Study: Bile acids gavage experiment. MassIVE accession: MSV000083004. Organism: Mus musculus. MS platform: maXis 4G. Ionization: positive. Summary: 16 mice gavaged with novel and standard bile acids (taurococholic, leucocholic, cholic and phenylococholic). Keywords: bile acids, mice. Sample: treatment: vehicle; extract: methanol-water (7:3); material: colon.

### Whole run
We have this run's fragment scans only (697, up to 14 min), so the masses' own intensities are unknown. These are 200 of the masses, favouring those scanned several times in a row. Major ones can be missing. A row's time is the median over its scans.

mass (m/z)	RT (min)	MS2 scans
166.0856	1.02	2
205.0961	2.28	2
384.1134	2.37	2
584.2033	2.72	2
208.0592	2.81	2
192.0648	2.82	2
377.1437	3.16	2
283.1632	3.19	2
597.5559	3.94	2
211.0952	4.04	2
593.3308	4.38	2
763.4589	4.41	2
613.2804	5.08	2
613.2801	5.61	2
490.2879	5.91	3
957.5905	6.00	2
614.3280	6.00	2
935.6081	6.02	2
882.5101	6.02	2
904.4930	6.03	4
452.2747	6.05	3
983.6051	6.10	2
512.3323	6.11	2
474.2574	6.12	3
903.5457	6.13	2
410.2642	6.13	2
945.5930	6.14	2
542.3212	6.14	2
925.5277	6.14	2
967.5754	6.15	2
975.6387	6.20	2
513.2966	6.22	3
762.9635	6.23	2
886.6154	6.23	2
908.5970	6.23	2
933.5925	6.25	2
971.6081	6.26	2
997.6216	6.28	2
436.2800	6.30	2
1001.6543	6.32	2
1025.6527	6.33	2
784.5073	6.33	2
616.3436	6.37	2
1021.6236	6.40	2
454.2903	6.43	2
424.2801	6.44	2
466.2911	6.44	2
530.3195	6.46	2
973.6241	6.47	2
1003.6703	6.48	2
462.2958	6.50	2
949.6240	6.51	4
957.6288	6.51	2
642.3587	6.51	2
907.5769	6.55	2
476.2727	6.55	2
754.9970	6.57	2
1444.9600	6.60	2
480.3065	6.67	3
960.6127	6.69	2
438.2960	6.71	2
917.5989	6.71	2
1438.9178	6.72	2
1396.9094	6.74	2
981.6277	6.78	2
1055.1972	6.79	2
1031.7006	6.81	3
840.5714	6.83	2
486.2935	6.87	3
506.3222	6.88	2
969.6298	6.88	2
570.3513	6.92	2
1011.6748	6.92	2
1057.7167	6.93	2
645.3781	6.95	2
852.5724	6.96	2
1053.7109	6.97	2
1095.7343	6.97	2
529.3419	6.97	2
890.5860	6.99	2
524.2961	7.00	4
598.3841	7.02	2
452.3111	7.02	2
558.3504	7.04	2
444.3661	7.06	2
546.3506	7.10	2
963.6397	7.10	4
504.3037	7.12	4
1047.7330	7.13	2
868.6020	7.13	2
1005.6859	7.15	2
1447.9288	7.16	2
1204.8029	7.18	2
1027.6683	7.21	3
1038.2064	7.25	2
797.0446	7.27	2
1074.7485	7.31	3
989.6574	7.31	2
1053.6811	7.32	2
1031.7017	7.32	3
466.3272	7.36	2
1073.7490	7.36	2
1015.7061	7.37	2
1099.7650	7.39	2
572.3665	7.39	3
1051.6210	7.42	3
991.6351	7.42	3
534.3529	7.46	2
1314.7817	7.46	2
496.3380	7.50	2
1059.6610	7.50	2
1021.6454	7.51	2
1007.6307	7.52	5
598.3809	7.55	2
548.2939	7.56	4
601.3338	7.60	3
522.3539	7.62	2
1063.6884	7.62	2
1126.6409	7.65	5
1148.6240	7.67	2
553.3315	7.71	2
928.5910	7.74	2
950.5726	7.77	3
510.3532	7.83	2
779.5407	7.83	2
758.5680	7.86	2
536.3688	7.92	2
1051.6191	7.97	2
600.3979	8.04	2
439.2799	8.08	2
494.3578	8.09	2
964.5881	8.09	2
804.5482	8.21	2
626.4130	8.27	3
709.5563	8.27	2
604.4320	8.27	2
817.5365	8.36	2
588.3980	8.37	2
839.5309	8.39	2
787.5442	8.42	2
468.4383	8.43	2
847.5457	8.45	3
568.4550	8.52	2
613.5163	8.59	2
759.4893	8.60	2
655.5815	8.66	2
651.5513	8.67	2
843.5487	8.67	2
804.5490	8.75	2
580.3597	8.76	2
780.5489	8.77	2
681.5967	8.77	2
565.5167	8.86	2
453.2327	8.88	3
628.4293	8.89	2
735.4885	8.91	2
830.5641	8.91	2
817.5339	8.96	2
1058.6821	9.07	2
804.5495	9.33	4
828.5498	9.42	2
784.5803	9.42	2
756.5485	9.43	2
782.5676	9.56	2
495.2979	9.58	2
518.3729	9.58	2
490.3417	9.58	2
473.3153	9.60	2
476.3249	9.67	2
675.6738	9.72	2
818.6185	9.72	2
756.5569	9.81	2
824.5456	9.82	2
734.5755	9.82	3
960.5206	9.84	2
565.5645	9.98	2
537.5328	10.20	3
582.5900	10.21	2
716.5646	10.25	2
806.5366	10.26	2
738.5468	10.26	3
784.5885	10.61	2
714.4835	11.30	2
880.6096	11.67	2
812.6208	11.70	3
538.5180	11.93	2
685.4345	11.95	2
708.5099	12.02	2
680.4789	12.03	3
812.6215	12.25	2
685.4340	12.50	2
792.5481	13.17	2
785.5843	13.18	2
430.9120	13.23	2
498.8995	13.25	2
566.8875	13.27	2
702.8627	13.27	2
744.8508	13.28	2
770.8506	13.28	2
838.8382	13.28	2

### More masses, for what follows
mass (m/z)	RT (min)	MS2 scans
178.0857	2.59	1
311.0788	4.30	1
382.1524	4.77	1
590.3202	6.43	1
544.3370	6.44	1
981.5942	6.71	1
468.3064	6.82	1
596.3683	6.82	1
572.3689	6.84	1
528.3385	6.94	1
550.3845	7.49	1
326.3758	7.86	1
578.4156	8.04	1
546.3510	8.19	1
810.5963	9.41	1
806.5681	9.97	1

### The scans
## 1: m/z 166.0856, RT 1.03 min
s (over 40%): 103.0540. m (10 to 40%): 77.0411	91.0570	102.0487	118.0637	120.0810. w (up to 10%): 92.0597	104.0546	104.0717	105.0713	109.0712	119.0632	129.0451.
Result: [M+H]+ of C9H11NO2; a weak lead is Phenylalanine, NC(Cc1ccccc1)C(=O)O or something close to it. This scan alone may not settle the call. (p = 0.50).
Chance of each structure for C9H11NO2 [M+H]+:
- Phenylalanine, NC(Cc1ccccc1)C(=O)O, p=29%
- other, p=71%
Annotated peaks:
- 103.0540: C8H7+
- 120.0810: C8H10N+

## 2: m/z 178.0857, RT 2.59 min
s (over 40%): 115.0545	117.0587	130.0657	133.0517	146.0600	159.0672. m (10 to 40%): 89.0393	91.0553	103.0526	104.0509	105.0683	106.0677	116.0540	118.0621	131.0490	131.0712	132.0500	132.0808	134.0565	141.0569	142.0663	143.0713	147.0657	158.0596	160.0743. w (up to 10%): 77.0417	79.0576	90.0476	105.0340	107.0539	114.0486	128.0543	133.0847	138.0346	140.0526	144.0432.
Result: [M+H]+ of C10H11NO2; best candidate, uncertain: 5-Hydroxytryptophol, OCCc1c[nH]c2ccc(O)cc12. (p = 0.52).
Chance of each structure for C10H11NO2 [M+H]+:
- 5-Hydroxytryptophol, OCCc1c[nH]c2ccc(O)cc12, p=52%
- 2-(1H-indol-3-yl)ethane-1,1-diol, OC(O)Cc1c[nH]c2ccccc12, p=4%
- 3-(2-hydroperoxyethyl)-1H-indole, OOCCc1c[nH]c2ccccc12, p=4%
- other, p=40%
Annotated peaks:
- 89.0393: C7H5+
- 105.0340: C7H5O+
- 115.0545: C9H7+
- 130.0657: C9H8N+
- 131.0490: C9H7O+
- 132.0808: C9H10N+
- 133.0517: C8H7NO+•
- 141.0569: C10H7N+•
- 146.0600: C9H8NO+
- 159.0672: C10H9NO+•

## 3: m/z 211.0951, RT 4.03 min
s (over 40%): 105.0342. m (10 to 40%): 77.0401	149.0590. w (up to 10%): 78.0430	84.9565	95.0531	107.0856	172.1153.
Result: [M+H]+ of C11H14O4, probably 2-(2-Hydroxyethoxy)ethyl benzoate, O=C(OCCOCCO)c1ccccc1. (p = 0.75). Class: Benzene and substituted derivatives.
Chance of each structure for C11H14O4 [M+H]+:
- 2-(2-Hydroxyethoxy)ethyl benzoate, O=C(OCCOCCO)c1ccccc1, p=75%
- other, p=25%
Annotated peaks:
- 105.0342: C7H5O+ benzoyl
- 149.0590: C9H9O2+ (piece *CCOC(=O)c1ccccc1)

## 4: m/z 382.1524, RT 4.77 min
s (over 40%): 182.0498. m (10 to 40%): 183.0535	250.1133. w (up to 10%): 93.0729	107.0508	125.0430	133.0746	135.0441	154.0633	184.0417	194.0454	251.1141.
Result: [M+H]+ of C16H23N5O4S, probably CSc1nc(NCC=C(C)C)c2ncn(C3OC(CO)C(O)C3O)c2n1. (p = 0.70). Class: Purine nucleosides.
Chance of each structure for C16H23N5O4S [M+H]+:
- CSc1nc(NCC=C(C)C)c2ncn(C3OC(CO)C(O)C3O)c2n1, p=70%
- CSc1nc2c(NCC=C(C)C)ncnc2n1C1OC(CO)C(O)C1O, p=4%
- other, p=26%
Annotated peaks:
- 135.0441: C8H7O2+
- 182.0498: C6H8N5S+
- 184.0417: C8H10NO2S+

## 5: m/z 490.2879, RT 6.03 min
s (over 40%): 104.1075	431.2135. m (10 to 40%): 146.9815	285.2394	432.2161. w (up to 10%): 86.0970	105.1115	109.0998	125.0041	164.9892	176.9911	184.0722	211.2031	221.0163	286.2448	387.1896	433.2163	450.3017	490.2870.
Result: C22H46NO7P, seen as [M+Na]+: LPC 14:0. Compound class: lysophosphatidylcholine.
Annotated peaks:
- 86.0970: C5H12N+
- 104.1075: C5H14NO+
- 146.9815: C2H5NaO4P+
- 387.1896: C17H33NaO6P+
- 490.2870: C22H46NNaO7P+ precursor

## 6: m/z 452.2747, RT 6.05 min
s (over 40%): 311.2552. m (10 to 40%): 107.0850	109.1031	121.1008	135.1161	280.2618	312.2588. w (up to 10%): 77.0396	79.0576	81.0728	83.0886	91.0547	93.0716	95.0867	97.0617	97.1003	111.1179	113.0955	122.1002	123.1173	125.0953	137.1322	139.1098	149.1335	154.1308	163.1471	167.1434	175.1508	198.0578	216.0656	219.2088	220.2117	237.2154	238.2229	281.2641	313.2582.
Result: LPE 16:1, C21H42NO7P, [M+H]+; lysophosphatidylethanolamine by its class-specific fragments. Double-bond position and branching are not determined.
Annotated peaks:
- 107.0850: C8H11+
- 121.1008: C9H13+
- 135.1161: C10H15+
- 163.1471: C12H19+
- 280.2618: C18H34NO+

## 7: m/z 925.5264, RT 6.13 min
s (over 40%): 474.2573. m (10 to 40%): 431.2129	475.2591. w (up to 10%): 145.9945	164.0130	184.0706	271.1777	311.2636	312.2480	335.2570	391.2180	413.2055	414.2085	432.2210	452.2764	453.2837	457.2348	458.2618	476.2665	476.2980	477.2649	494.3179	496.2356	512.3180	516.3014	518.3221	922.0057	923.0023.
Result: A weak lead: LPE 16:1, C21H42NO7P, [2M+Na]+. This ion alone may not settle the call. (p = 0.64)

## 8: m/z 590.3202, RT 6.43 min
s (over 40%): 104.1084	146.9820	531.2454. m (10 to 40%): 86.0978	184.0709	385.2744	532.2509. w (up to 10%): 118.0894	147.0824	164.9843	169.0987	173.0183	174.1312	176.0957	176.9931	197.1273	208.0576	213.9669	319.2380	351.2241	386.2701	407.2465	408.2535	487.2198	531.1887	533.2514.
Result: A weak lead: LPC 22:6, C30H50NO7P, [M+Na]+. (p = 0.62).
Annotated peaks:
- 146.9820: C2H5NaO4P+
- 176.9931: C3H7NaO5P+
- 208.0576: C8H11NNaO4+
- 385.2744: C25H37O3+
- 487.2198: C25H37NaO6P+
- 531.2454: C27H41NaO7P+

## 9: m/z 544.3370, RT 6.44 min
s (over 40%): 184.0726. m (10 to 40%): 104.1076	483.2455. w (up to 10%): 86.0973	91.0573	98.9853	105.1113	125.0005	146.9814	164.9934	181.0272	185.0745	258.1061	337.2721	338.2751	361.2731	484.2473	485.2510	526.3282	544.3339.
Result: Probably LPC 20:4, C28H50NO7P, as [M+H]+. (p = 0.73).
Annotated peaks:
- 104.1076: C5H14NO+
- 125.0005: C2H6O4P+
- 337.2721: C21H37O3+
- 544.3339: C28H51NO7P+ precursor

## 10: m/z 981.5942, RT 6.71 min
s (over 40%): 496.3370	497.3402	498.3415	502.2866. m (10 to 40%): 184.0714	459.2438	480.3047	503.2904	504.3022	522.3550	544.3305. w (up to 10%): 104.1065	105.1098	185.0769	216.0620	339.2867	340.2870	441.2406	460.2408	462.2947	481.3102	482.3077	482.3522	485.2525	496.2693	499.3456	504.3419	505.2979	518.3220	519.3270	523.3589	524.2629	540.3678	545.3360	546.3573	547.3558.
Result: A weak lead: LPE 18:1, C23H46NO7P, [2M+Na]+. This ion alone may not settle the call. (p = 0.69).
Annotated peaks:
- 104.1065: C5H14NO+
- 339.2867: C19H40NaO3+

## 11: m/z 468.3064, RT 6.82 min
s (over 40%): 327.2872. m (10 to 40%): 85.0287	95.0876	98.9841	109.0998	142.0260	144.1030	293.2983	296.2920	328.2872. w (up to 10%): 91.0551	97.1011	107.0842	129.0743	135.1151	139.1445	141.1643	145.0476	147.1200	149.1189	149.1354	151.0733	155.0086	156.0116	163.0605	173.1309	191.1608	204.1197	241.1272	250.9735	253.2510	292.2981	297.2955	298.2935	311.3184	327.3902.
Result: lysophosphatidylethanolamine; LPE 17:0; C22H46NO7P; [M+H]+.
Annotated peaks:
- 85.0287: C4H5O2+
- 97.1011: C7H13+
- 98.9841: H4O4P+
- 142.0260: C2H9NO4P+
- 327.2872: C20H39O3+

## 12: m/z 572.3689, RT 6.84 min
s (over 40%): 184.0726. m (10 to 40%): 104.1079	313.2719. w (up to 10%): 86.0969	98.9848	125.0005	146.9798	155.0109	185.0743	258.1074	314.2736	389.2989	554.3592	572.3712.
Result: Level 3: LPC 22:4 | C30H54NO7P | [M+H]+.
Annotated peaks:
- 104.1079: C5H14NO+
- 313.2719: C19H37O3+
- 572.3712: C30H55NO7P+ precursor

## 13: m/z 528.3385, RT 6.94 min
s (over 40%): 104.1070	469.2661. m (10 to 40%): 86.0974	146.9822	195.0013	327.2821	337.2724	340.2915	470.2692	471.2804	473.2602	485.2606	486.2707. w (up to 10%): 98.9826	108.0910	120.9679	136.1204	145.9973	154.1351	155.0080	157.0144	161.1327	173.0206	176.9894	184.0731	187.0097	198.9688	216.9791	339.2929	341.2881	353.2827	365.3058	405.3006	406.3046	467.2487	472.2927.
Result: A weak lead: LPC O-18:2, C26H52NO6P, [M+Na]+. (p = 0.65).
Annotated peaks:
- 104.1070: C5H14NO+
- 145.9973: C2H6NNaO3P+
- 146.9822: C2H5NaO4P+
- 365.3058: C23H41O3+
- 469.2661: C23H43NaO6P+

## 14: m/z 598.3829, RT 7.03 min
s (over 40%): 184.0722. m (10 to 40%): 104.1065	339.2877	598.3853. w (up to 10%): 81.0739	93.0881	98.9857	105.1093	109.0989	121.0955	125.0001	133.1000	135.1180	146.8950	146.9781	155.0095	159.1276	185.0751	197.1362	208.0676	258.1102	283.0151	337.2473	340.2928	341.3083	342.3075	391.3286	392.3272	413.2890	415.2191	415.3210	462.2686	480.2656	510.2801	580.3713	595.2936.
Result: Lipid: LPC 24:5 (C32H56NO7P, [M+H]+). Double-bond position and branching are not determined.
Annotated peaks:
- 104.1065: C5H14NO+
- 339.2877: C21H39O3+
- 598.3853: C32H57NO7P+ precursor

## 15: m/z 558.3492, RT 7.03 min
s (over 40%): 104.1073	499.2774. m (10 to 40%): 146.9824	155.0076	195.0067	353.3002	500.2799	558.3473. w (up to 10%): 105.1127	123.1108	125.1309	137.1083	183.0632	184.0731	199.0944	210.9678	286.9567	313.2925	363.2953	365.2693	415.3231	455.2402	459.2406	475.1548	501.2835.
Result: Probably LPC 19:1, C27H54NO7P, as [M+Na]+. (p = 0.79).
Annotated peaks:
- 104.1073: C5H14NO+
- 146.9824: C2H5NaO4P+
- 183.0632: C7H12NaO4+
- 199.0944: C8H16NaO4+
- 365.2693: C22H37O4+
- 499.2774: C24H45NaO7P+
- 558.3473: C27H54NNaO7P+ precursor

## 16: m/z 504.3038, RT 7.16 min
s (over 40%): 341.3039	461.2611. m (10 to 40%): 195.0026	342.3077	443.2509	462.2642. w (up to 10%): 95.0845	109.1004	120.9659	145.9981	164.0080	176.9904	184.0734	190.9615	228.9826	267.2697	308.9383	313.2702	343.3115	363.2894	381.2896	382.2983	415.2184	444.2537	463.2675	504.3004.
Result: [M+Na]+ of LPE 18:0, C23H48NO7P; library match, given at the level the spectrum supports. Branching and the place of the chain on the backbone are not determined. Class: lysophosphatidylethanolamine.
Annotated peaks:
- 95.0845: C7H11+
- 109.1004: C8H13+
- 145.9981: C2H6NNaO3P+
- 164.0080: C2H8NNaO4P+
- 195.0026: C3H9NaO6P+
- 341.3039: C21H41O3+
- 443.2509: C21H41NaO6P+
- 461.2611: C21H43NaO7P+
- 504.3004: C23H48NNaO7P+ precursor

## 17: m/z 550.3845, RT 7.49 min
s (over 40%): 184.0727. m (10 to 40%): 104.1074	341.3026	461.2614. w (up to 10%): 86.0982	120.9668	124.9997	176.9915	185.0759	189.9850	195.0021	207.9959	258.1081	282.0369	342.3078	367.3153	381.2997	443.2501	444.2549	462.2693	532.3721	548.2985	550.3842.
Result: Fragments are those of a lysophosphatidylcholine. Mass fits LPC 20:1, C28H56NO7P, as [M+H]+.
Annotated peaks:
- 104.1074: C5H14NO+
- 550.3842: C28H57NO7P+ precursor

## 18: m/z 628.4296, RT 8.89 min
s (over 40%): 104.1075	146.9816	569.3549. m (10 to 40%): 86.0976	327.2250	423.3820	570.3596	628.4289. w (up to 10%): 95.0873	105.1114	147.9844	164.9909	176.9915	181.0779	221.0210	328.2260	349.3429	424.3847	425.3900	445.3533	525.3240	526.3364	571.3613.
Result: [M+Na]+ of LPC 24:1, C32H64NO7P. (p = 0.91).
Annotated peaks:
- 104.1075: C5H14NO+
- 146.9816: C2H5NaO4P+
- 569.3549: C29H55NaO7P+
- 628.4289: C32H64NNaO7P+ precursor

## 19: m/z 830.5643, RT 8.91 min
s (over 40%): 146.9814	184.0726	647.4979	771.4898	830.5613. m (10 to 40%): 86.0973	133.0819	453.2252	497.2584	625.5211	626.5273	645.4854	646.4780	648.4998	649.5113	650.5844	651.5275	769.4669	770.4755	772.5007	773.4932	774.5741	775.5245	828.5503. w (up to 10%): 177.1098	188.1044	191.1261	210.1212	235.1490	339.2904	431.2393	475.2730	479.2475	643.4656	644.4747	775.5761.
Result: Probably PC 38:5, C46H82NO8P, as [M+Na]+. (p = 0.89).
Annotated peaks:
- 86.0973: C5H12N+
- 146.9814: C2H5NaO4P+
- 188.1044: C10H15NNaO+
- 235.1490: C18H19+
- 339.2904: C21H39O3+
- 771.4898: C43H73NaO8P+
- 772.5007: C43H74NaO8P+•
- 774.5741: C44H82NNaO6P+
- 830.5613: C46H82NNaO8P+ precursor

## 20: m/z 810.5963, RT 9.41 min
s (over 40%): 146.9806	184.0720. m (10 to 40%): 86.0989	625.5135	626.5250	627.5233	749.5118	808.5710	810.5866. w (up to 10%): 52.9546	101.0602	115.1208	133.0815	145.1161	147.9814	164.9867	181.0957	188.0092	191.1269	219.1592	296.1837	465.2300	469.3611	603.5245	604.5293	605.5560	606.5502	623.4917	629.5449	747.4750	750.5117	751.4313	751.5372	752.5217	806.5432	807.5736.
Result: Probably PC 38:4, C46H84NO8P, as [M+H]+. (p = 0.74).
Annotated peaks:
- 101.0602: C5H9O2+
- 191.1269: C9H19O4+
- 604.5293: C38H70NO4+
- 625.5135: C34H74O7P+
- 626.5250: C37H73NO4P+
- 752.5217: C42H75NO8P+

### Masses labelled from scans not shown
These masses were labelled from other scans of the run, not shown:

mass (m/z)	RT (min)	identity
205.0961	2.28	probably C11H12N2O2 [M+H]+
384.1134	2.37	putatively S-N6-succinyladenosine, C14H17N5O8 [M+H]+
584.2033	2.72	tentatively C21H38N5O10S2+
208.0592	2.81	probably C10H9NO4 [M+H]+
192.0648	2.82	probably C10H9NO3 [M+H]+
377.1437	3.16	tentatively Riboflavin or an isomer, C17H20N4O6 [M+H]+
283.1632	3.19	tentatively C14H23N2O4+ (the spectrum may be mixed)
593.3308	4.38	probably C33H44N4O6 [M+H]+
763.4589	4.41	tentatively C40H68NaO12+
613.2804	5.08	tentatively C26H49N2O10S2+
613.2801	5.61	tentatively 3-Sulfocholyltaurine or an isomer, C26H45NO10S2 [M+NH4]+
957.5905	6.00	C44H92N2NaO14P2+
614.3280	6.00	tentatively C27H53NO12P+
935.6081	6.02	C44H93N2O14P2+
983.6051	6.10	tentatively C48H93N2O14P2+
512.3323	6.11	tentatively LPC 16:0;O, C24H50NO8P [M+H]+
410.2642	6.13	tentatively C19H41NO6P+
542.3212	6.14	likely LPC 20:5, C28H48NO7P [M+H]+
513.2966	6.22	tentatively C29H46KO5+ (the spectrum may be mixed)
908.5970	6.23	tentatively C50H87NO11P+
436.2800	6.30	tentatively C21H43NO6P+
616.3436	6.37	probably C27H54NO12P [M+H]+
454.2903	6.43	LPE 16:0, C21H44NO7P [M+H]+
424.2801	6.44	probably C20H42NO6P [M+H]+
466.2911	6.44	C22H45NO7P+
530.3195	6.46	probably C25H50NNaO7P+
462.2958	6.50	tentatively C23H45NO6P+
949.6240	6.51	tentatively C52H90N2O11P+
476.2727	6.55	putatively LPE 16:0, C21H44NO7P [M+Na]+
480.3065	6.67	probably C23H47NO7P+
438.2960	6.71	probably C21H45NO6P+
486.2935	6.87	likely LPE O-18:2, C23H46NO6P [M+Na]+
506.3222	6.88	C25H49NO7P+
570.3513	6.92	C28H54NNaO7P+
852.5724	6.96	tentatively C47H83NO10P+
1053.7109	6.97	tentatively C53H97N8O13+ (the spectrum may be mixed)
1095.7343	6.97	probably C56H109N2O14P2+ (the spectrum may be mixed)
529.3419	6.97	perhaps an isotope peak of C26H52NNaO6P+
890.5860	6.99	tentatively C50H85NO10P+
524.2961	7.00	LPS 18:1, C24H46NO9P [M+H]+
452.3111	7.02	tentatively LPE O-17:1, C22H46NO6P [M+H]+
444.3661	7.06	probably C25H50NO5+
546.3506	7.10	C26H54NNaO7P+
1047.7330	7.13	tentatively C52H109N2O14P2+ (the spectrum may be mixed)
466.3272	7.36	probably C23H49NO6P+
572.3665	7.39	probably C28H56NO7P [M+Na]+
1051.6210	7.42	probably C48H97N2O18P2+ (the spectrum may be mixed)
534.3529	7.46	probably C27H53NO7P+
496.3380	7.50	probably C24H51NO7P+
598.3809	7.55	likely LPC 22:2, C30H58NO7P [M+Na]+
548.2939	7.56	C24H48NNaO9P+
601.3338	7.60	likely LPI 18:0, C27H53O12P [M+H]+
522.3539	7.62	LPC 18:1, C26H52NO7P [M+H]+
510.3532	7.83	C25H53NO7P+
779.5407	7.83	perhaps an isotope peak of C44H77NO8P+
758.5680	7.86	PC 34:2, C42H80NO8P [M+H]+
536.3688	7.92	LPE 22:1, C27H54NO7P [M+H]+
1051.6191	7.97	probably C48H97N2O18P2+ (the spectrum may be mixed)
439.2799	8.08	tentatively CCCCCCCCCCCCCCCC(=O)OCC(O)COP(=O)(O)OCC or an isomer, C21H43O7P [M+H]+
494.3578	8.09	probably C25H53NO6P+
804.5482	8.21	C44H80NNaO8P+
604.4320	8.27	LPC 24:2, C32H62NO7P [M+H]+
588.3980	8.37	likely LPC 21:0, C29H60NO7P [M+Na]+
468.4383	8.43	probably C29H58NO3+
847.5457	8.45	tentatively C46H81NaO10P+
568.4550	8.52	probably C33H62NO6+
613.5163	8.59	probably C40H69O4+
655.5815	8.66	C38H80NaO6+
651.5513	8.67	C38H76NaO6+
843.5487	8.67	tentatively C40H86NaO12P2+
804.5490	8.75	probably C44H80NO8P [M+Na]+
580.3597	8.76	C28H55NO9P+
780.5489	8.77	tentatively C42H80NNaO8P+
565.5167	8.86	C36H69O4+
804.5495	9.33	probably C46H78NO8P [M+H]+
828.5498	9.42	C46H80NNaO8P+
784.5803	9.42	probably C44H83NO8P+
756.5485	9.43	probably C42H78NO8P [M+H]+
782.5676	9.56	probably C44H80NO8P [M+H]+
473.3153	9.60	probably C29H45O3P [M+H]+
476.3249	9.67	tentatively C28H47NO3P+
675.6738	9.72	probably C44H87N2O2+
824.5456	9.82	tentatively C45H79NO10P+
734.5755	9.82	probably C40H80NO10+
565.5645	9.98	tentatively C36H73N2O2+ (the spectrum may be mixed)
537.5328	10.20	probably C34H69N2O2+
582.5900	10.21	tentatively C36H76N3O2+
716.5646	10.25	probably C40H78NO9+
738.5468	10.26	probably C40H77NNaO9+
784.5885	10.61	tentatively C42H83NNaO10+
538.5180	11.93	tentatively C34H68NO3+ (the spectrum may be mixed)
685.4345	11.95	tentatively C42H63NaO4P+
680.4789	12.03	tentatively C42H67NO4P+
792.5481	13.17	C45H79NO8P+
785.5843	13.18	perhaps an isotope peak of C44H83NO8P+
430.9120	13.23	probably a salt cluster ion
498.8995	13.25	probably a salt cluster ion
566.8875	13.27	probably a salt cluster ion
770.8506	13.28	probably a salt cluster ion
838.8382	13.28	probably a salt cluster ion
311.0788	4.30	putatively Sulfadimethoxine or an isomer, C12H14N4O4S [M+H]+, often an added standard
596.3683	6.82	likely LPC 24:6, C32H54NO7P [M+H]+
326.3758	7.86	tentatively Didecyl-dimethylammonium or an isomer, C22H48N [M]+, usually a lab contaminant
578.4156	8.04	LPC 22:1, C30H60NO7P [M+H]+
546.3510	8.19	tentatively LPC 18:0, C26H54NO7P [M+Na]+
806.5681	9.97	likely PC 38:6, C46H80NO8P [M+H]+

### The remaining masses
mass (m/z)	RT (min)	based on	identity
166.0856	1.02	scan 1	tentatively Phenylalanine or an isomer, C9H11NO2 [M+H]+
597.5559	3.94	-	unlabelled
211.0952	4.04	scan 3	likely 2-(2-Hydroxyethoxy)ethyl benzoate, C11H14O4 [M+H]+, usually a lab contaminant
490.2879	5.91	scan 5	putatively LPC 14:0, C22H46NO7P [M+Na]+
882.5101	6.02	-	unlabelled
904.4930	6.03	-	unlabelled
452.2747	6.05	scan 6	LPE 16:1, C21H42NO7P [M+H]+
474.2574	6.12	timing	probably [M+Na]+ of the molecule that gives 452.2747 (LPE 16:1)
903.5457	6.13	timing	probably [2M+H]+ of the molecule that gives 925.5277 (tentatively LPE 16:1)
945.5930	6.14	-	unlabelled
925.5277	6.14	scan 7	tentatively LPE 16:1, C21H42NO7P [2M+Na]+
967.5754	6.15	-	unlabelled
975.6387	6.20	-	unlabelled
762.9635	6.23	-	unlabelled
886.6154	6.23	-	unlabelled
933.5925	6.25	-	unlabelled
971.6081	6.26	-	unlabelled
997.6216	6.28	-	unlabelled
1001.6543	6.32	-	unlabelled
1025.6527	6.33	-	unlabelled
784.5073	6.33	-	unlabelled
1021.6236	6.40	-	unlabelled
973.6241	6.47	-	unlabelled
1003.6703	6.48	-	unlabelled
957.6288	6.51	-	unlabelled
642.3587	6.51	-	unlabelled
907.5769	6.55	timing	probably [2M+H]+ of the molecule that gives 476.2727 (putatively LPE 16:0)
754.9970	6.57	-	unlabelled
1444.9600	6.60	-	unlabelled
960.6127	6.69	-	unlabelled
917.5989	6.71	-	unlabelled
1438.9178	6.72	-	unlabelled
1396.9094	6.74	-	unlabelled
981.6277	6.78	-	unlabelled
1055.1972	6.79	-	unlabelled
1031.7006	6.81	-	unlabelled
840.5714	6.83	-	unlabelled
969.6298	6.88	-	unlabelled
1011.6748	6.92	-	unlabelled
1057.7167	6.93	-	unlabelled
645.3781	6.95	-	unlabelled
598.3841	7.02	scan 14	LPC 24:5, C32H56NO7P [M+H]+
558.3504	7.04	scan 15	likely LPC 19:1, C27H54NO7P [M+Na]+
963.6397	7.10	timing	probably [2M+H]+ of the molecule that gives 504.3037 (putatively LPE 18:0)
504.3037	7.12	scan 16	putatively LPE 18:0, C23H48NO7P [M+Na]+
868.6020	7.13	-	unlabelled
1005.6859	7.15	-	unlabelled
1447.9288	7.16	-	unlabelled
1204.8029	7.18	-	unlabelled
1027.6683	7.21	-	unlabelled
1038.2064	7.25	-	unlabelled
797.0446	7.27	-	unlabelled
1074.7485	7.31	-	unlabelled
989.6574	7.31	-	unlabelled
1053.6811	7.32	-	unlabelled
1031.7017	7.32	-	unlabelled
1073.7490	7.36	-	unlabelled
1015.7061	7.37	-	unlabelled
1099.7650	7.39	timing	probably [2M+H]+ of the molecule that gives 572.3665 (C28H56NO7P)
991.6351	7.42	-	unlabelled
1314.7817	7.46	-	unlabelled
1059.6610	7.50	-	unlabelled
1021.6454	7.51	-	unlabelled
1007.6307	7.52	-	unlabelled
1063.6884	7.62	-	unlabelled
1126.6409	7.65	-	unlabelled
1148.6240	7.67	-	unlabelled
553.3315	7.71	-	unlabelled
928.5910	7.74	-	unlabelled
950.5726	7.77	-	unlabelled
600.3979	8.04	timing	probably [M+Na]+ of the molecule that gives 578.4156 (LPC 22:1)
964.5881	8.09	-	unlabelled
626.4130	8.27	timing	probably [M+Na]+ of the molecule that gives 604.4320 (LPC 24:2)
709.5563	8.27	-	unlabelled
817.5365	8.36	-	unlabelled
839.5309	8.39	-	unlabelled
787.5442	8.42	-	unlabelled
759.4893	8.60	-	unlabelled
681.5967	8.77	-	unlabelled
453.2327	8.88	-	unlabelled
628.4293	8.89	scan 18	LPC 24:1, C32H64NO7P [M+Na]+
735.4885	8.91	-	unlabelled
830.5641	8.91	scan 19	likely PC 38:5, C46H82NO8P [M+Na]+
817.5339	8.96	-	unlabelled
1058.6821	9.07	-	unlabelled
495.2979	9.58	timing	probably [M+Na]+ of the molecule that gives 473.3153 (C29H45O3P)
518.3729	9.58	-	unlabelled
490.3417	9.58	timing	probably [M+NH4]+ of the molecule that gives 473.3153 (C29H45O3P)
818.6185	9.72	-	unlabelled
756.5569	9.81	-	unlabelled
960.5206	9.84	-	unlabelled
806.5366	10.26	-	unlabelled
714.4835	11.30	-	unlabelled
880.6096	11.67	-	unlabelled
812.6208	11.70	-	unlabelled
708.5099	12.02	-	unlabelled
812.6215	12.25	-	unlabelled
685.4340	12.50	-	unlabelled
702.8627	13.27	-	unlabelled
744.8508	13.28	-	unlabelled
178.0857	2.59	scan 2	tentatively 5-Hydroxytryptophol, C10H11NO2 [M+H]+
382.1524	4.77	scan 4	likely CSc1nc(NCC=C(C)C)c2ncn(C3OC(CO)C(O)C3O)c2n1, C16H23N5O4S [M+H]+
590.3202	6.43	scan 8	tentatively LPC 22:6, C30H50NO7P [M+Na]+
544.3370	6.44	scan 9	likely LPC 20:4, C28H50NO7P [M+H]+
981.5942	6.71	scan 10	tentatively LPE 18:1, C23H46NO7P [2M+Na]+
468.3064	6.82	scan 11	LPE 17:0, C22H46NO7P [M+H]+
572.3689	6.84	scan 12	LPC 22:4, C30H54NO7P [M+H]+
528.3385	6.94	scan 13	tentatively LPC O-18:2, C26H52NO6P [M+Na]+
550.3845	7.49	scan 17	LPC 20:1, C28H56NO7P [M+H]+
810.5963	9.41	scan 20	likely PC 38:4, C46H84NO8P [M+H]+

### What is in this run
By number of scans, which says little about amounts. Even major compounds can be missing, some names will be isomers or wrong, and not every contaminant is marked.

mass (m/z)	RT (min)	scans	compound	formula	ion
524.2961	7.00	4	LPS 18:1	C24H46NO9P	[M+H]+
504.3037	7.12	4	putatively LPE 18:0	C23H48NO7P	[M+Na]+
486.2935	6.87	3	likely LPE O-18:2	C23H46NO6P	[M+Na]+
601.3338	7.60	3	likely LPI 18:0	C27H53O12P	[M+H]+
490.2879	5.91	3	putatively LPC 14:0	C22H46NO7P	[M+Na]+
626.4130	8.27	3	LPC 24:2	C32H62NO7P	probably [M+Na]+
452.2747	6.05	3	LPE 16:1	C21H42NO7P	[M+H]+
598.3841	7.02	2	LPC 24:5	C32H56NO7P	[M+H]+
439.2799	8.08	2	tentatively CCCCCCCCCCCCCCCC(=O)OCC(O)COP(=O)(O)OCC or an isomer	C21H43O7P	[M+H]+
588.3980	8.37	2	likely LPC 21:0	C29H60NO7P	[M+Na]+
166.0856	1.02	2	tentatively Phenylalanine or an isomer	C9H11NO2	[M+H]+
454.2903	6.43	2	LPE 16:0	C21H44NO7P	[M+H]+
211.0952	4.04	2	likely 2-(2-Hydroxyethoxy)ethyl benzoate, usually a lab contaminant	C11H14O4	[M+H]+
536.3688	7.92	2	LPE 22:1	C27H54NO7P	[M+H]+
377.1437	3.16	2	tentatively Riboflavin or an isomer	C17H20N4O6	[M+H]+
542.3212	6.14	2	likely LPC 20:5	C28H48NO7P	[M+H]+
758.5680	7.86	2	PC 34:2	C42H80NO8P	[M+H]+
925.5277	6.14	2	tentatively LPE 16:1	C21H42NO7P	[2M+Na]+
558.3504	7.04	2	likely LPC 19:1	C27H54NO7P	[M+Na]+
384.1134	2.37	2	putatively S-N6-succinyladenosine	C14H17N5O8	[M+H]+
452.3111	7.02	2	tentatively LPE O-17:1	C22H46NO6P	[M+H]+
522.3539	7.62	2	LPC 18:1	C26H52NO7P	[M+H]+
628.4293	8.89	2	LPC 24:1	C32H64NO7P	[M+Na]+
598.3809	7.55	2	likely LPC 22:2	C30H58NO7P	[M+Na]+
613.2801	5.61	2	tentatively 3-Sulfocholyltaurine or an isomer	C26H45NO10S2	[M+NH4]+
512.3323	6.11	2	tentatively LPC 16:0;O	C24H50NO8P	[M+H]+
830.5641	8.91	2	likely PC 38:5	C46H82NO8P	[M+Na]+
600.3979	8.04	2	LPC 22:1	C30H60NO7P	probably [M+Na]+
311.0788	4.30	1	putatively Sulfadimethoxine or an isomer, often an added standard	C12H14N4O4S	[M+H]+
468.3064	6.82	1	LPE 17:0	C22H46NO7P	[M+H]+
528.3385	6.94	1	tentatively LPC O-18:2	C26H52NO6P	[M+Na]+
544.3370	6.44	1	likely LPC 20:4	C28H50NO7P	[M+H]+
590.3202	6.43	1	tentatively LPC 22:6	C30H50NO7P	[M+Na]+
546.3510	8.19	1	tentatively LPC 18:0	C26H54NO7P	[M+Na]+
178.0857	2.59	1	tentatively 5-Hydroxytryptophol	C10H11NO2	[M+H]+
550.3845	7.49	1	LPC 20:1	C28H56NO7P	[M+H]+
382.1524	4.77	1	likely CSc1nc(NCC=C(C)C)c2ncn(C3OC(CO)C(O)C3O)c2n1	C16H23N5O4S	[M+H]+
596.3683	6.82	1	likely LPC 24:6	C32H54NO7P	[M+H]+
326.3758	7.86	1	tentatively Didecyl-dimethylammonium or an isomer, usually a lab contaminant	C22H48N	[M]+
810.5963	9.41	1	likely PC 38:4	C46H84NO8P	[M+H]+
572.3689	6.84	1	LPC 22:4	C30H54NO7P	[M+H]+
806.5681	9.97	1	likely PC 38:6	C46H80NO8P	[M+H]+
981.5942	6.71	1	tentatively LPE 18:1	C23H46NO7P	[2M+Na]+